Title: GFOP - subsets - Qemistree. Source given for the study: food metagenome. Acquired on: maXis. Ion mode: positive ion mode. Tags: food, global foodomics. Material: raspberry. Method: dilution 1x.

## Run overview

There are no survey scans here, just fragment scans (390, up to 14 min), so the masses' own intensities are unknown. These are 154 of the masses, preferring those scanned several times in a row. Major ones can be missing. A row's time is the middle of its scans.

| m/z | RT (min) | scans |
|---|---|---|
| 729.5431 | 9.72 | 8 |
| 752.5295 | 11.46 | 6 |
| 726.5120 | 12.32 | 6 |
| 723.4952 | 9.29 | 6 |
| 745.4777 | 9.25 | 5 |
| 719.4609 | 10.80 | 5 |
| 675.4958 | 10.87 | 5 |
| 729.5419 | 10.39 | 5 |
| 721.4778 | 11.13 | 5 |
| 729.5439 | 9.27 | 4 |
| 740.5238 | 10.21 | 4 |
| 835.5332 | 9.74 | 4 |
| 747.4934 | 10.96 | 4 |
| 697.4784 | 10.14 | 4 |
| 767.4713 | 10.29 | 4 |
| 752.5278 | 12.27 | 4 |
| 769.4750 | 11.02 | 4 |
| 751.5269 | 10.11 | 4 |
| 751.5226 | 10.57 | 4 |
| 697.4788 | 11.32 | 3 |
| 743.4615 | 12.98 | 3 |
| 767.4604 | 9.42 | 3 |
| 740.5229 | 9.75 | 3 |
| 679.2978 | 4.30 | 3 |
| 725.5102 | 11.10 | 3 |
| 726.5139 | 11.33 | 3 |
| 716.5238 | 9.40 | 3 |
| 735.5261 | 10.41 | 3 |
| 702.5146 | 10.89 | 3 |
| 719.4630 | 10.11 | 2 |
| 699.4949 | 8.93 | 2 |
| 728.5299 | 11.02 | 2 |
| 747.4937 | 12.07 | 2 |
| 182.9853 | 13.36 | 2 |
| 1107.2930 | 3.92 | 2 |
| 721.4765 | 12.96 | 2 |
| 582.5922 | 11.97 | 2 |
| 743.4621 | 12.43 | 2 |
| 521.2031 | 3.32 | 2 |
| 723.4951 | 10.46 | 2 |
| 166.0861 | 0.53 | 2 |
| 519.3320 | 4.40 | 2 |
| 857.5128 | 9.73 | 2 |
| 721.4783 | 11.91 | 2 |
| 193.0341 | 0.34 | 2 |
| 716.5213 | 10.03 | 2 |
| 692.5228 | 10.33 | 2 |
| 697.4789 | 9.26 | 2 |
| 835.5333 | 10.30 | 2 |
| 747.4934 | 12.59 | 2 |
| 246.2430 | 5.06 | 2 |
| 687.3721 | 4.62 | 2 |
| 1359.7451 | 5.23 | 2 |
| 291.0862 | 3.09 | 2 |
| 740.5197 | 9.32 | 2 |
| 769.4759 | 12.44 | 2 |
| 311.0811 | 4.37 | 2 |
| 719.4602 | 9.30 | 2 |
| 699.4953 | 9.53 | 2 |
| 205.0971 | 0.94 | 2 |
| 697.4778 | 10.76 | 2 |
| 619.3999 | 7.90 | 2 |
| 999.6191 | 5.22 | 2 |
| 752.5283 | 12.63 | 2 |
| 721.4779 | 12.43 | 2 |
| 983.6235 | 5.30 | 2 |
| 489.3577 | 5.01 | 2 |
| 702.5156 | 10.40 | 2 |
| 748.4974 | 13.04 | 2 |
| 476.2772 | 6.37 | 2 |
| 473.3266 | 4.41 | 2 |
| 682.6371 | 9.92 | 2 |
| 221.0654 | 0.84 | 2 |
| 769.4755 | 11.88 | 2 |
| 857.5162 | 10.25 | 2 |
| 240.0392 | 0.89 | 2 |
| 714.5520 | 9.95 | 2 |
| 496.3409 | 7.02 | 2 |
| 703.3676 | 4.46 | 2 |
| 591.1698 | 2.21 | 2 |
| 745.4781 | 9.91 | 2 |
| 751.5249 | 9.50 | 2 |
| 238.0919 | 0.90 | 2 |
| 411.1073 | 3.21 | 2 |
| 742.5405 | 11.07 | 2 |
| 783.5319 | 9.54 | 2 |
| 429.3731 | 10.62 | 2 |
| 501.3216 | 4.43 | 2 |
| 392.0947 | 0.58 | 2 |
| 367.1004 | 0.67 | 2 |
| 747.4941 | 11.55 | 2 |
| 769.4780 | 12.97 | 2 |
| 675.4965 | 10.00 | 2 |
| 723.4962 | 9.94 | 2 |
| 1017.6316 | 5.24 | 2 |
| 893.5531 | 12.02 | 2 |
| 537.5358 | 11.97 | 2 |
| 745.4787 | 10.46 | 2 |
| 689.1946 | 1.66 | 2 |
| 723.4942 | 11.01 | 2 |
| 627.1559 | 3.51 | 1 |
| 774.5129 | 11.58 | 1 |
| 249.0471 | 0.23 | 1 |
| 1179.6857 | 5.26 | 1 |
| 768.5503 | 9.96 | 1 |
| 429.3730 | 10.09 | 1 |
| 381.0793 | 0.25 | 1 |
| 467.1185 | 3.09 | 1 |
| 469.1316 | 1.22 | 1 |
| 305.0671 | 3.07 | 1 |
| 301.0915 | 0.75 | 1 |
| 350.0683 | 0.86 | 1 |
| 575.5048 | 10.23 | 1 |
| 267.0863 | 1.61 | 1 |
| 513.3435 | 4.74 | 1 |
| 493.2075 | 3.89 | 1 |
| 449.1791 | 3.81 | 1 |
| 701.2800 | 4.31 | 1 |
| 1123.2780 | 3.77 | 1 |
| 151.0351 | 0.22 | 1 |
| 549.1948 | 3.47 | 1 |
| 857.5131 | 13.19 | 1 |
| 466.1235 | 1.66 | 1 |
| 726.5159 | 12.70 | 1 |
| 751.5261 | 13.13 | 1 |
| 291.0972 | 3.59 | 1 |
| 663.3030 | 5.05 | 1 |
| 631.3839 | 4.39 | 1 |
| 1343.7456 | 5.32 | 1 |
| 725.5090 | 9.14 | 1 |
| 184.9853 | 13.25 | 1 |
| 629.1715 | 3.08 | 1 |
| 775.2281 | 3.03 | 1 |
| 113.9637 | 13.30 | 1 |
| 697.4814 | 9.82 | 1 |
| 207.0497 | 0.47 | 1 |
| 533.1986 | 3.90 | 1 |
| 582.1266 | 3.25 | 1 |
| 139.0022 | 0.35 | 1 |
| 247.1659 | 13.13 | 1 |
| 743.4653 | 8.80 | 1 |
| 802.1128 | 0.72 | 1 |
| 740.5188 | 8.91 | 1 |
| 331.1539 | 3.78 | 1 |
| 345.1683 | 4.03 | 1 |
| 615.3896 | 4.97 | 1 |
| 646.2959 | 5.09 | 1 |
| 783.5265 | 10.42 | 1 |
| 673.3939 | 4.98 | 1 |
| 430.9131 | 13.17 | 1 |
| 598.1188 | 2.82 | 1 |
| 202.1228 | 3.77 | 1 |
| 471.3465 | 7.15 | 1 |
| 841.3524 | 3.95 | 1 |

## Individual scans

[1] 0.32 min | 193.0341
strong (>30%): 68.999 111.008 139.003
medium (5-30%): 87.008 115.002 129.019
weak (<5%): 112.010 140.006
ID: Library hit: Citric acid; C6H8O7; [M+H]+; O=C(O)CC(O)(CC(=O)O)C(=O)O. Class: Organic acids and derivatives / Carboxylic acids and derivatives.
Peaks:
  87.008 C3H3O3+
  111.008 C5H3O3+
  115.002 C4H3O4+ (C2H6O3 lost)
  129.019 C5H5O4+ (CH2O2 + H2O lost)

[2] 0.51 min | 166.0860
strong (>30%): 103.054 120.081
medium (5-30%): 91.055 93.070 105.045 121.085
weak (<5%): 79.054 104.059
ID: [M+H]+ of Phenylalanine (C9H11NO2); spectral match. NC(Cc1ccccc1)C(=O)O. Belongs to Carboxylic acids and derivatives.
Peaks:
  79.054 C6H7+ (*c1ccccc1)
  93.070 C7H9+ (*Cc1ccccc1)
  103.054 C8H7+ (CH5NO2 lost)
  120.081 C8H10N+ phenylalanine immonium

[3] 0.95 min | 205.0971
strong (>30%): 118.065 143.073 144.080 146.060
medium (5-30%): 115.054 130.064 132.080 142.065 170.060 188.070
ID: Tryptophan, C11H12N2O2, [M+H]+, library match (level 2). SMILES NC(Cc1c[nH]c2ccccc12)C(=O)O. Belongs to Indoles and derivatives.
Peaks:
  115.054 C9H7+ (C2H6N2O2 lost)
  118.065 C8H8N+ (*c1c[nH]c2ccccc12)
  130.064 C9H8N+ indolylmethyl (quinolinium)
  132.080 C9H10N+ (*Cc1c[nH]c2ccccc12)
  142.065 C10H8N+ (CH5NO2 lost)
  143.073 C10H9N+•
  144.080 C10H10N+ (CH3NO2 lost)
  146.060 C9H8NO+ (C2H5NO lost)
  170.060 C11H8NO+ (H2O + NH3 lost)
  188.070 C11H10NO2+ (NH3 lost)

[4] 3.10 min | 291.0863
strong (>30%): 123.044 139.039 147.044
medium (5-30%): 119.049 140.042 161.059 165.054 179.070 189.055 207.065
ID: [M+H]+, C15H14O6, Oc1cc(O)c2c(c1)OC(c1ccc(O)c(O)c1)C(O)C2, epicatechin [level 2] Ambiguous: 3`,4,4`,5,7-Pentahydroxyflavan (Oc1cc(O)c2c(c1)OC(c1ccc(O)c(O)c1)CC2O) fits too. (Phenylpropanoids and polyketides / Flavonoids).
Peaks:
  119.049 C8H7O+
  123.044 C7H7O2+
  139.039 C7H7O3+
  147.044 C9H7O2+
  161.059 C10H9O2+
  165.054 C9H9O3+
  179.070 C10H11O3+
  189.055 C11H9O3+
  207.065 C11H11O4+ (C4H4O2 lost)

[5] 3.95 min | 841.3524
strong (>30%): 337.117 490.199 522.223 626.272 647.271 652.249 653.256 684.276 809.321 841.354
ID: Tentatively COC(=O)C1C(=O)c2c([nH]c(Cc3[nH]c(C=O)c(C)c3CCOC3OC(CO)C(O)C(O)C3O)c2C)C1c1[nH]c(CC2NC(=O)C(C(O)CO)=C2C)c(C)c1CCC(=O)O or a related isomer (C41H52N4O15, [M+H]+). Confidence 0.69. Likely class: Tetrapyrroles and derivatives.
Peaks:
  337.117 C19H17N2O4+
  522.223 C28H32N3O7+
  626.272 C32H40N3O10+
  652.249 C33H38N3O11+
  684.276 C34H42N3O12+
  809.321 C40H49N4O14+ (CH4O lost)
  841.354 C41H53N4O15+ (precursor)

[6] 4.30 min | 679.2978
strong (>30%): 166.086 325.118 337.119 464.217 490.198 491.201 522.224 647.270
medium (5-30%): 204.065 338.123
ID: Tentatively Hv-NCC-1, COC(=O)C1C(=O)c2c([nH]c(Cc3[nH]c(C=O)c(C)c3CCO)c2C)C1c1[nH]c(CC2NC(=O)C(C(O)CO)=C2C)c(C)c1CCC(=O)O (C35H42N4O10, [M+H]+). Confidence 0.69. Likely class: Tetrapyrroles and derivatives.
Ranked candidates for C35H42N4O10 [M+H]+:
  Hv-NCC-1, COC(=O)C1C(=O)c2c([nH]c(Cc3[nH]c(C=O)c(C)c3CCO)c2C)C1c1[nH]c(CC2NC(=O)C(C(O)CO)=C2C)c(C)c1CCC(=O)O: 69%
  none of these: 31%
Peaks:
  166.086 C9H12NO2+
  204.065 C11H10NO3+
  325.118 C18H17N2O4+
  337.119 C19H17N2O4+
  464.217 C26H30N3O5+
  490.198 C27H28N3O6+
  522.224 C28H32N3O7+
  647.270 C34H39N4O9+ (CH4O lost)

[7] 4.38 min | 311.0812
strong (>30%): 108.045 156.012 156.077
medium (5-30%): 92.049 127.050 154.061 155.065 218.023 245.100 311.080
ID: Neutral formula C12H14N4O4S ([M+H]+); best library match Sulfadimethoxine, SMILES O=S(=O)(Nc1cc(OC)nc(OC)n1)c1ccc(N)cc1. The isomer Sulfadoxine (COc1ncnc(NS(=O)(=O)c2ccc(N)cc2)c1OC) fits about as well. Compound class: Benzenoids > Benzene and substituted derivatives.
Peaks:
  92.049 C6H6N+
  108.045 C6H6NO+
  127.050 C5H7N2O2+
  154.061 C6H8N3O2+
  156.012 C6H6NO2S+
  156.077 C6H10N3O2+
  218.023 C6H8N3O4S+ (C6H7N lost)
  311.080 C12H15N4O4S+ (precursor)

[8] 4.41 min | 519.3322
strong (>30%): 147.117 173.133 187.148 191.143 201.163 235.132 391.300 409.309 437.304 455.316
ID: [M+H]+ of C30H46O7; probably CC1(C)CCC2(C(=O)O)CCC3(C)C(=CCC4C5(C)CC(O)C(O)C(C)(C(=O)O)C5CCC43C)C2C1O or a near isomer. Confidence 0.71. Likely class: Prenol lipids.
Peaks:
  147.117 C11H15+
  173.133 C13H17+
  187.148 C14H19+
  191.143 C13H19O+
  201.163 C15H21+
  235.132 C14H19O3+
  391.300 C28H39O+
  409.309 C28H41O2+
  437.304 C29H41O3+
  455.316 C29H43O4+ (CH2O2 + H2O lost)

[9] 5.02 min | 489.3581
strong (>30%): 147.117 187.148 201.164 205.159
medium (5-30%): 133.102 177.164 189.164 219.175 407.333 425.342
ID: Neutral formula C30H48O5 ([M+H]+); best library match euscaphic acid, SMILES CC1CCC2(C(=O)O)CCC3(C)C(=CCC4C5(C)CC(O)C(O)C(C)(C)C5CCC43C)C2C1(C)O. Could also be arjunic acid (CC1(C)CCC2(C(=O)O)CCC3(C)C(=CCC4C5(C)CC(O)C(O)C(C)(C)C5CCC43C)C2C1O). Belongs to Prenol lipids.
Peaks:
  133.102 C10H13+
  147.117 C11H15+
  177.164 C13H21+
  187.148 C14H19+
  189.164 C14H21+
  201.164 C15H21+
  205.159 C14H21O+
  219.175 C15H23O+
  425.342 C29H45O2+ (CH2O2 + H2O lost)

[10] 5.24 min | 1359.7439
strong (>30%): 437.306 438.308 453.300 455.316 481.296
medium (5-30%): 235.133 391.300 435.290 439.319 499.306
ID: [M+H]+ of C72H110O24; probably Coreanoside F1, CC1CCC2(C(=O)OC3OC(CO)C(O)C(O)C3O)CCC3(C)C(=CCC4C5(C)CC(O)C(O)C(C)(C(=O)OC6C(O)CC7(C)C(CCC8(C)C7CC=C7C9C(C(=O)OC%10OC(CO)C(O)C(O)C%10O)(CCC(C)C9(C)O)CCC78C)C6(CO)C(=O)O)C5CCC43C)C2C1(C)O or a near isomer. Confidence 0.86.
Ranked candidates for C72H110O24 [M+H]+:
  Coreanoside F1, CC1CCC2(C(=O)OC3OC(CO)C(O)C(O)C3O)CCC3(C)C(=CCC4C5(C)CC(O)C(O)C(C)(C(=O)OC6C(O)CC7(C)C(CCC8(C)C7CC=C7C9C(C(=O)OC%10OC(CO)C(O)C(O)C%10O)(CCC(C)C9(C)O)CCC78C)C6(CO)C(=O)O)C5CCC43C)C2C1(C)O: 27%
  CC1(C)CCC2(C(=O)OC3OC(CO)C(O)C(O)C3O)CCC3(C)C(=CCC4C5(C)CC(O)C(O)C(C)(C(=O)OC6C(O)CC7(C)C(CCC8(C)C7CC=C7C9C(O)C(C)(C)CCC9(C(=O)OC9OC(CO)C(O)C(O)C9O)CCC78C)C6(CO)C(=O)O)C5CCC43C)C2C1O: 7%
  none of these: 66%
Peaks:
  235.133 C14H19O3+
  391.300 C28H39O+
  435.290 C29H39O3+
  437.306 C29H41O3+
  439.319 C29H43O3+
  453.300 C29H41O4+
  455.316 C29H43O4+
  481.296 C30H41O5+
  499.306 C30H43O6+

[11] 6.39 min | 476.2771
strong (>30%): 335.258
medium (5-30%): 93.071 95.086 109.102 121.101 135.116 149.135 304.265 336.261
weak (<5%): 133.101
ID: [M+H]+ of LPE 18:3, C23H42NO7P (rule-based lipid annotation).
Peaks:
  95.086 C7H11+
  109.102 C8H13+
  121.101 C9H13+
  133.101 C10H13+
  135.116 C10H15+
  335.258 C21H35O3+

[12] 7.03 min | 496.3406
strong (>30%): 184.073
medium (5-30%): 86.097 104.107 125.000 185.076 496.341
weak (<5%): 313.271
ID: [M+H]+ of LPC 16:0, C24H50NO7P (rule-based lipid annotation).
Peaks:
  86.097 C5H12N+
  104.107 C5H14NO+
  125.000 C2H6O4P+
  184.073 C5H15NO4P+
  496.341 C24H51NO7P+ (precursor)

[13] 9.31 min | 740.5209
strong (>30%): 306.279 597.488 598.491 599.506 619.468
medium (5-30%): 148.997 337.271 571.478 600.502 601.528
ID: Level 3: PE 36:4 | C41H74NO8P | [M+H]+.
Peaks:
  306.279 C20H36NO+
  597.488 C39H65O4+
  599.506 C39H67O4+
  619.468 C34H68O7P+

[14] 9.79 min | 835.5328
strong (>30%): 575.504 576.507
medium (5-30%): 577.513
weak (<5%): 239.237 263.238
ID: A weak lead: PI 34:2, C43H79O13P, [M+H]+. Confidence 0.64.
Peaks:
  239.237 C16H31O+
  263.238 C18H31O+
  575.504 C37H67O4+

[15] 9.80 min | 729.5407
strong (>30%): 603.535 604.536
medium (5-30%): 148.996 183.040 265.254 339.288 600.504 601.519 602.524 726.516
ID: Tentatively CCCCCC=CCC=CCCCCCCCC(=O)OC(COC(=O)CCCCCCCCCCCCCCCCC)COP(=O)(O)OCC or a related isomer (C41H77O8P, [M+H]+). Confidence 0.62.
Peaks:
  265.254 C18H33O+
  601.519 C39H69O4+
  603.535 C39H71O4+

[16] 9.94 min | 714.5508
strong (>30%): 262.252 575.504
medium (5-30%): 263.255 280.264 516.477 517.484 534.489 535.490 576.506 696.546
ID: A weak lead: HexCer 34:2;O3, C40H75NO9, [M+H]+. Confidence 0.53.
Peaks:
  262.252 C18H32N+
  280.264 C18H34NO+
  516.477 C34H62NO2+
  517.484 C31H65O5+
  534.489 C34H64NO3+
  575.504 C37H67O4+

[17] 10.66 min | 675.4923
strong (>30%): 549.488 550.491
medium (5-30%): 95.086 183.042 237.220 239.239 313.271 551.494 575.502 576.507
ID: Tentatively CCCCCCCCCC=CCCCCCCCC(=O)OC(COC(=O)CCCCCCCCCCCC)COP(=O)(O)OCC or a related isomer (C37H71O8P, [M+H]+). Confidence 0.53. Likely class: Glycerophospholipids.
Peaks:
  95.086 C7H11+
  183.042 C5H12O5P+
  549.488 C35H65O4+
  575.502 C37H67O4+

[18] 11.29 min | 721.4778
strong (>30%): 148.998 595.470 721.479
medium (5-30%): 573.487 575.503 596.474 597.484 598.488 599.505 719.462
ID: [M+Na]+ of C39H71O8P: CCC=CCC=CCC=CCCCCCCCC(=O)OC(COC(=O)CCCCCCCCCCCCCCC)COP(=O)(O)OCC, or an isomer much like it. Confidence 0.92. Likely class: Glycerophospholipids.
Ranked candidates for C39H71O8P [M+Na]+:
  CCC=CCC=CCC=CCCCCCCCC(=O)OC(COC(=O)CCCCCCCCCCCCCCC)COP(=O)(O)OCC: 28%
  CCCC=CCC=CCCCCCCCC(=O)OC(COC(=O)CCCCCCCC=CCCCCCCCC)COP(=O)(O)OCC: 4%
  CCC=CCC=CCC=CCCCCCCCCCC(=O)OC(COC(=O)CCCCCCCCCCCCC)COP(=O)(O)OCC: 3%
  none of these: 65%
Peaks:
  148.998 C2H7NaO4P+
  597.484 C37H66NaO4+
  721.479 C39H71NaO8P+ (precursor)

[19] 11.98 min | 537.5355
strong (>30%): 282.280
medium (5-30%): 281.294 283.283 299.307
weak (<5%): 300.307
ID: Tentatively N-[2-(hexadecanoylamino)ethyl]hexadecanamide, CCCCCCCCCCCCCCCC(=O)NCCNC(=O)CCCCCCCCCCCCCCC or a related isomer (C34H68N2O2, [M+H]+). Confidence 0.68. Likely class: Fatty Acyls.
Peaks:
  281.294 C18H37N2+
  282.280 C18H36NO+
  299.307 C18H39N2O+

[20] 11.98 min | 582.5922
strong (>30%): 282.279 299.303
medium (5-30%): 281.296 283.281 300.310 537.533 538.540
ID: [M+NH4]+ of C36H72N2O2; probably N-[2-(hexadecanoylamino)ethyl]octadecanamide, CCCCCCCCCCCCCCCCCC(=O)NCCNC(=O)CCCCCCCCCCCCCCC or a near isomer. Confidence 0.71.
Peaks:
  281.296 C18H37N2+
  282.279 C18H36NO+

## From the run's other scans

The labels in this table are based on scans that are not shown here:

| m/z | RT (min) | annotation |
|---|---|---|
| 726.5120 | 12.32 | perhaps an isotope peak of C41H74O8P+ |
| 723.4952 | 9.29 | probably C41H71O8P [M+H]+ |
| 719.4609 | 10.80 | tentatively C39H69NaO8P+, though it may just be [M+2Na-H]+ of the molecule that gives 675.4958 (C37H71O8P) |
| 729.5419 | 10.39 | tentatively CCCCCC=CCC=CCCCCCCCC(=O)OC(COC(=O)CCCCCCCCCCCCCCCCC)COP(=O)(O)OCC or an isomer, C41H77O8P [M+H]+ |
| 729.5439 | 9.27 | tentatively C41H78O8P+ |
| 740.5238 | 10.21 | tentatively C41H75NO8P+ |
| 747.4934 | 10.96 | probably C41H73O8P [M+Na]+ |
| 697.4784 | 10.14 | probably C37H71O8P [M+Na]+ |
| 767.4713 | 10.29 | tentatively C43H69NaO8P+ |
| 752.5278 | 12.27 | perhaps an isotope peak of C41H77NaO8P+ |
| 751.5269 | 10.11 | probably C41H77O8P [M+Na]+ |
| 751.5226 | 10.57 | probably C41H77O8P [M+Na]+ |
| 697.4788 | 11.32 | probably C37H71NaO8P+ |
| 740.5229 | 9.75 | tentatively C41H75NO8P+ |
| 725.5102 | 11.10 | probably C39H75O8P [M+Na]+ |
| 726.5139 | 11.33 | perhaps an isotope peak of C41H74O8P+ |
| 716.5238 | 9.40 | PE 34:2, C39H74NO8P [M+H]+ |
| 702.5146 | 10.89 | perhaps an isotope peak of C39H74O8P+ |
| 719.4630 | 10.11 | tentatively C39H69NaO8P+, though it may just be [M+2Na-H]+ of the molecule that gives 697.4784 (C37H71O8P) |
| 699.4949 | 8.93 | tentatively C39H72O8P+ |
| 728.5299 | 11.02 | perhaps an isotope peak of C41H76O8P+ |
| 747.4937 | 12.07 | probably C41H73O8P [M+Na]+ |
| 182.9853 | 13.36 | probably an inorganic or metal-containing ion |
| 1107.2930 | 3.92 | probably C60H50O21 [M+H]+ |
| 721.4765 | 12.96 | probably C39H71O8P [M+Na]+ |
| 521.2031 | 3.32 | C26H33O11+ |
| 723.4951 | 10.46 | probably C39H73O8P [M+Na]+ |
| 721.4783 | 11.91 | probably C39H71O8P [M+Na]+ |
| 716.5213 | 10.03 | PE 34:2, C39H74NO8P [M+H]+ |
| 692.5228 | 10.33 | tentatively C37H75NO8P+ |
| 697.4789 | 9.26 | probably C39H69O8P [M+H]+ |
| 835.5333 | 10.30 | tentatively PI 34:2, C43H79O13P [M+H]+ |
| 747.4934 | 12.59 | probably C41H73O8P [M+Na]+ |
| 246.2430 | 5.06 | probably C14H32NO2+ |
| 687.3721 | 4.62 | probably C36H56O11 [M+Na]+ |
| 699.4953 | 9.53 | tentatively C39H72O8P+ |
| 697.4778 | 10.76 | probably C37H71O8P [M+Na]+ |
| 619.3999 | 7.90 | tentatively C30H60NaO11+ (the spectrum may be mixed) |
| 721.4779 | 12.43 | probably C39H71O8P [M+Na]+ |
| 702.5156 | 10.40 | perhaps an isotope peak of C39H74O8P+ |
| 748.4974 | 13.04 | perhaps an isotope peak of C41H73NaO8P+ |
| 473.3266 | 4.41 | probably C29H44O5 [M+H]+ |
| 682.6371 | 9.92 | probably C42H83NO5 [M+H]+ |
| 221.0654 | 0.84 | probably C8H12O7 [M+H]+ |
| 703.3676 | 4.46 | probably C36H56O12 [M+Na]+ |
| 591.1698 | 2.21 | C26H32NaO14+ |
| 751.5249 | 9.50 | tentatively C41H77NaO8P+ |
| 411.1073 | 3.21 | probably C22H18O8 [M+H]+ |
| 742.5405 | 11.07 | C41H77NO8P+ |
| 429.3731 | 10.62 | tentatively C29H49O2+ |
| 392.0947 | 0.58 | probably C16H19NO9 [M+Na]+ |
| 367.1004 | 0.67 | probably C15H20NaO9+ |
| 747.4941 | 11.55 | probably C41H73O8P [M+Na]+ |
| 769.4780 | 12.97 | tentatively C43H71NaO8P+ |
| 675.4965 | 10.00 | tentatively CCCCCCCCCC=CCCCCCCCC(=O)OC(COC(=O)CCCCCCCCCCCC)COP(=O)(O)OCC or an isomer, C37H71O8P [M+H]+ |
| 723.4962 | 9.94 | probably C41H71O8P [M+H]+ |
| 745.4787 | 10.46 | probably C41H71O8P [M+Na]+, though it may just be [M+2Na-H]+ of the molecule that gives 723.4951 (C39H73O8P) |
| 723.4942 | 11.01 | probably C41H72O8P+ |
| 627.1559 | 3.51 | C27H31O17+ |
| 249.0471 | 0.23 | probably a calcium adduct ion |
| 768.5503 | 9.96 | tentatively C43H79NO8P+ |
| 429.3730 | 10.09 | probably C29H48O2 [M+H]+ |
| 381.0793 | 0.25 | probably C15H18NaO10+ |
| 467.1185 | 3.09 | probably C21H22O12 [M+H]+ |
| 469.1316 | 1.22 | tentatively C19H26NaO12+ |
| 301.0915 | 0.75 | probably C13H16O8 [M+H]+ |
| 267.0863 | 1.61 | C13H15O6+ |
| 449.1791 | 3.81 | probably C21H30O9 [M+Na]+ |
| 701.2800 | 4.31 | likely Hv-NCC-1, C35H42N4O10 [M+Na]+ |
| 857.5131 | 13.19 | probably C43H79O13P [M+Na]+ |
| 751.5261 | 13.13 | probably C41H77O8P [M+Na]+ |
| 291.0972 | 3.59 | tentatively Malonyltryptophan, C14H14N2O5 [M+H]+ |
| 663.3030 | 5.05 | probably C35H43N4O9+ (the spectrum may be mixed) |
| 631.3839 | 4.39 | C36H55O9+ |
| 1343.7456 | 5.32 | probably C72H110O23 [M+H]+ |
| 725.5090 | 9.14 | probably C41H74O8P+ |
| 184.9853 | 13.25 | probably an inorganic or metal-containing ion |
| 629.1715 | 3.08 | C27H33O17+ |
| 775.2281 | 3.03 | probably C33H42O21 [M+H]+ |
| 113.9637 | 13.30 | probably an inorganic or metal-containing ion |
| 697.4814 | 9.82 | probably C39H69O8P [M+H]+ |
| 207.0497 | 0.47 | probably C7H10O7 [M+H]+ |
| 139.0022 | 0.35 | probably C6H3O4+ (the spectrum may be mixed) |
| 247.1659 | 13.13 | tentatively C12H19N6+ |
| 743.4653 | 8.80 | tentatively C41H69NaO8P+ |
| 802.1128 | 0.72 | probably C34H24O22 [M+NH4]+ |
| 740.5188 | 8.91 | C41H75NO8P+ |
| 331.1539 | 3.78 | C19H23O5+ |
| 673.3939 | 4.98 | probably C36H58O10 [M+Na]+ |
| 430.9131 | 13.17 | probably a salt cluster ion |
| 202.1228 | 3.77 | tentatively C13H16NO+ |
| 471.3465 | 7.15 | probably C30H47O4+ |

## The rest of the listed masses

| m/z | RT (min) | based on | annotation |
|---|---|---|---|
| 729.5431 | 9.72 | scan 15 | tentatively CCCCCC=CCC=CCCCCCCCC(=O)OC(COC(=O)CCCCCCCCCCCCCCCCC)COP(=O)(O)OCC or an isomer, C41H77O8P [M+H]+ |
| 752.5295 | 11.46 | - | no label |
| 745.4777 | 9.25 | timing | probably [M+Na]+ of the molecule that gives 723.4952 (C41H71O8P) |
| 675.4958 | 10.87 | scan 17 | tentatively CCCCCCCCCC=CCCCCCCCC(=O)OC(COC(=O)CCCCCCCCCCCC)COP(=O)(O)OCC or an isomer, C37H71O8P [M+H]+ |
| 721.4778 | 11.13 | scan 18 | CCC=CCC=CCC=CCCCCCCCC(=O)OC(COC(=O)CCCCCCCCCCCCCCC)COP(=O)(O)OCC or an isomer, C39H71O8P [M+Na]+ |
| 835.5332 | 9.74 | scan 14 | tentatively PI 34:2, C43H79O13P [M+H]+ |
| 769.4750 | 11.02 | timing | probably [M+2Na-H]+ of the molecule that gives 747.4934 (C41H73O8P) |
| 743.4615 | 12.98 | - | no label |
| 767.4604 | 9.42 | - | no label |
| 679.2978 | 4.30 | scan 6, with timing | probably [M+H]+ of the molecule that gives 701.2800 (likely Hv-NCC-1) |
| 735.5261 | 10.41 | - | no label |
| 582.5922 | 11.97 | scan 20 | likely N-[2-(hexadecanoylamino)ethyl]octadecanamide or an isomer, C36H72N2O2 [M+NH4]+, usually a lab contaminant |
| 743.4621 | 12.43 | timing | probably [M+2Na-H]+ of the molecule that gives 721.4779 (C39H71O8P) |
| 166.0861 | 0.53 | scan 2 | putatively Phenylalanine, C9H11NO2 [M+H]+ |
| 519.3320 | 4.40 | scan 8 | likely CC1(C)CCC2(C(=O)O)CCC3(C)C(=CCC4C5(C)CC(O)C(O)C(C)(C(=O)O)C5CCC43C)C2C1O or an isomer, C30H46O7 [M+H]+ |
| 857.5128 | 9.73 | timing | probably [M+Na]+ of the molecule that gives 835.5332 (tentatively PI 34:2) |
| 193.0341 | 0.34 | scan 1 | putatively Citric acid, C6H8O7 [M+H]+ |
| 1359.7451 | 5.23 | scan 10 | likely Coreanoside F1 or an isomer, C72H110O24 [M+H]+ |
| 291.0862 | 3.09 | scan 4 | putatively epicatechin or an isomer, C15H14O6 [M+H]+ |
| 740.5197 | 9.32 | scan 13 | PE 36:4, C41H74NO8P [M+H]+ |
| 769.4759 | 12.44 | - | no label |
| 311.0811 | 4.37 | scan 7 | putatively Sulfadimethoxine or an isomer, C12H14N4O4S [M+H]+, often an added standard |
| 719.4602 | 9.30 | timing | probably [M+Na]+ of the molecule that gives 697.4789 (C39H69O8P) |
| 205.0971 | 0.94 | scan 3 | putatively Tryptophan, C11H12N2O2 [M+H]+ |
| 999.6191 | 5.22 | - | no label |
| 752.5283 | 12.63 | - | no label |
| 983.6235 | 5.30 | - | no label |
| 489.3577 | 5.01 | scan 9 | putatively euscaphic acid or an isomer, C30H48O5 [M+H]+ |
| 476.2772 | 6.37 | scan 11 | LPE 18:3, C23H42NO7P [M+H]+ |
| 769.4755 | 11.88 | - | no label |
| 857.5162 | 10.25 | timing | probably [M+Na]+ of the molecule that gives 835.5333 (tentatively PI 34:2) |
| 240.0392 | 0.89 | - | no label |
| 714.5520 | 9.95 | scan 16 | tentatively HexCer 34:2;O3, C40H75NO9 [M+H]+ |
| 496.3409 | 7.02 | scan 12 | LPC 16:0, C24H50NO7P [M+H]+ |
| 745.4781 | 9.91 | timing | probably [M+Na]+ of the molecule that gives 723.4962 (C41H71O8P) |
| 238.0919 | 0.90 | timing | probably [M+NH4]+ of the molecule that gives 221.0654 (C8H12O7) |
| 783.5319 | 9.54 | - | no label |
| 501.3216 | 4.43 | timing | probably [M+H-H2O]+ of the molecule that gives 519.3320 (C30H46O7) |
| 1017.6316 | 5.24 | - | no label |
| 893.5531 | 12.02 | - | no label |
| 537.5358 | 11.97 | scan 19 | tentatively N-[2-(hexadecanoylamino)ethyl]hexadecanamide or an isomer, C34H68N2O2 [M+H]+, usually a lab contaminant |
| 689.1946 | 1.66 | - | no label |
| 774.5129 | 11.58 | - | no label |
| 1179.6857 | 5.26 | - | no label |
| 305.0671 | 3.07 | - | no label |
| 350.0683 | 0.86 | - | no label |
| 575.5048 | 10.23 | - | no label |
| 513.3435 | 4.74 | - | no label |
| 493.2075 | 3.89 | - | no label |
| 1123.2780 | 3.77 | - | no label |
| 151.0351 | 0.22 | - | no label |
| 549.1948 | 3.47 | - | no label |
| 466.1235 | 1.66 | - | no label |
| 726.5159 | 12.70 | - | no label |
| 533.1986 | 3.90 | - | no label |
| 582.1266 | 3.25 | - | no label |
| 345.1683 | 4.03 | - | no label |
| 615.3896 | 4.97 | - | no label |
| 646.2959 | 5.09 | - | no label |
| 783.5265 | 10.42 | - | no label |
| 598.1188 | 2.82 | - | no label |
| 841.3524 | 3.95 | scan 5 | tentatively COC(=O)C1C(=O)c2c([nH]c(Cc3[nH]c(C=O)c(C)c3CCOC3OC(CO)C(O)C(O)C3O)c2C)C1c1[nH]c(CC2NC(=O)C(C(O)CO)=C2C)c(C)c1CCC(=O)O or an isomer, C41H52N4O15 [M+H]+ |

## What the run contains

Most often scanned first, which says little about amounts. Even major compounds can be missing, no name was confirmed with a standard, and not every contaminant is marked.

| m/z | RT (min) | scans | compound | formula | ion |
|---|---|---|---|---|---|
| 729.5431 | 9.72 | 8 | tentatively CCCCCC=CCC=CCCCCCCCC(=O)OC(COC(=O)CCCCCCCCCCCCCCCCC)COP(=O)(O)OCC or an isomer | C41H77O8P | [M+H]+ |
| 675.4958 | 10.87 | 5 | tentatively CCCCCCCCCC=CCCCCCCCC(=O)OC(COC(=O)CCCCCCCCCCCC)COP(=O)(O)OCC or an isomer | C37H71O8P | [M+H]+ |
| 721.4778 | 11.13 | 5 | CCC=CCC=CCC=CCCCCCCCC(=O)OC(COC(=O)CCCCCCCCCCCCCCC)COP(=O)(O)OCC or an isomer | C39H71O8P | [M+Na]+ |
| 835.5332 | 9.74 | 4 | tentatively PI 34:2 | C43H79O13P | [M+H]+ |
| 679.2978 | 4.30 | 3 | likely Hv-NCC-1 | C35H42N4O10 | probably [M+H]+ |
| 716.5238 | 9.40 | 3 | PE 34:2 | C39H74NO8P | [M+H]+ |
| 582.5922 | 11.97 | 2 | likely N-[2-(hexadecanoylamino)ethyl]octadecanamide or an isomer, usually a lab contaminant | C36H72N2O2 | [M+NH4]+ |
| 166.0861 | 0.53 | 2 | putatively Phenylalanine | C9H11NO2 | [M+H]+ |
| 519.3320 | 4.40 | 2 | likely CC1(C)CCC2(C(=O)O)CCC3(C)C(=CCC4C5(C)CC(O)C(O)C(C)(C(=O)O)C5CCC43C)C2C1O or an isomer | C30H46O7 | [M+H]+ |
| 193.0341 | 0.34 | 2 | putatively Citric acid | C6H8O7 | [M+H]+ |
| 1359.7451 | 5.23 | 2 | likely Coreanoside F1 or an isomer | C72H110O24 | [M+H]+ |
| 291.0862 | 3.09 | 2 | putatively epicatechin or an isomer | C15H14O6 | [M+H]+ |
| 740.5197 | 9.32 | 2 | PE 36:4 | C41H74NO8P | [M+H]+ |
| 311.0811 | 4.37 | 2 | putatively Sulfadimethoxine or an isomer, often an added standard | C12H14N4O4S | [M+H]+ |
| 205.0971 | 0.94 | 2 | putatively Tryptophan | C11H12N2O2 | [M+H]+ |
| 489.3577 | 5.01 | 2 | putatively euscaphic acid or an isomer | C30H48O5 | [M+H]+ |
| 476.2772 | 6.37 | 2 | LPE 18:3 | C23H42NO7P | [M+H]+ |
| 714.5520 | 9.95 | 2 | tentatively HexCer 34:2;O3 | C40H75NO9 | [M+H]+ |
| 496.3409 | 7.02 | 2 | LPC 16:0 | C24H50NO7P | [M+H]+ |
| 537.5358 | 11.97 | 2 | tentatively N-[2-(hexadecanoylamino)ethyl]hexadecanamide or an isomer, usually a lab contaminant | C34H68N2O2 | [M+H]+ |
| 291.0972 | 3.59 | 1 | tentatively Malonyltryptophan | C14H14N2O5 | [M+H]+ |
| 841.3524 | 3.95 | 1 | tentatively COC(=O)C1C(=O)c2c([nH]c(Cc3[nH]c(C=O)c(C)c3CCOC3OC(CO)C(O)C(O)C3O)c2C)C1c1[nH]c(CC2NC(=O)C(C(O)CO)=C2C)c(C)c1CCC(=O)O or an isomer | C41H52N4O15 | [M+H]+ |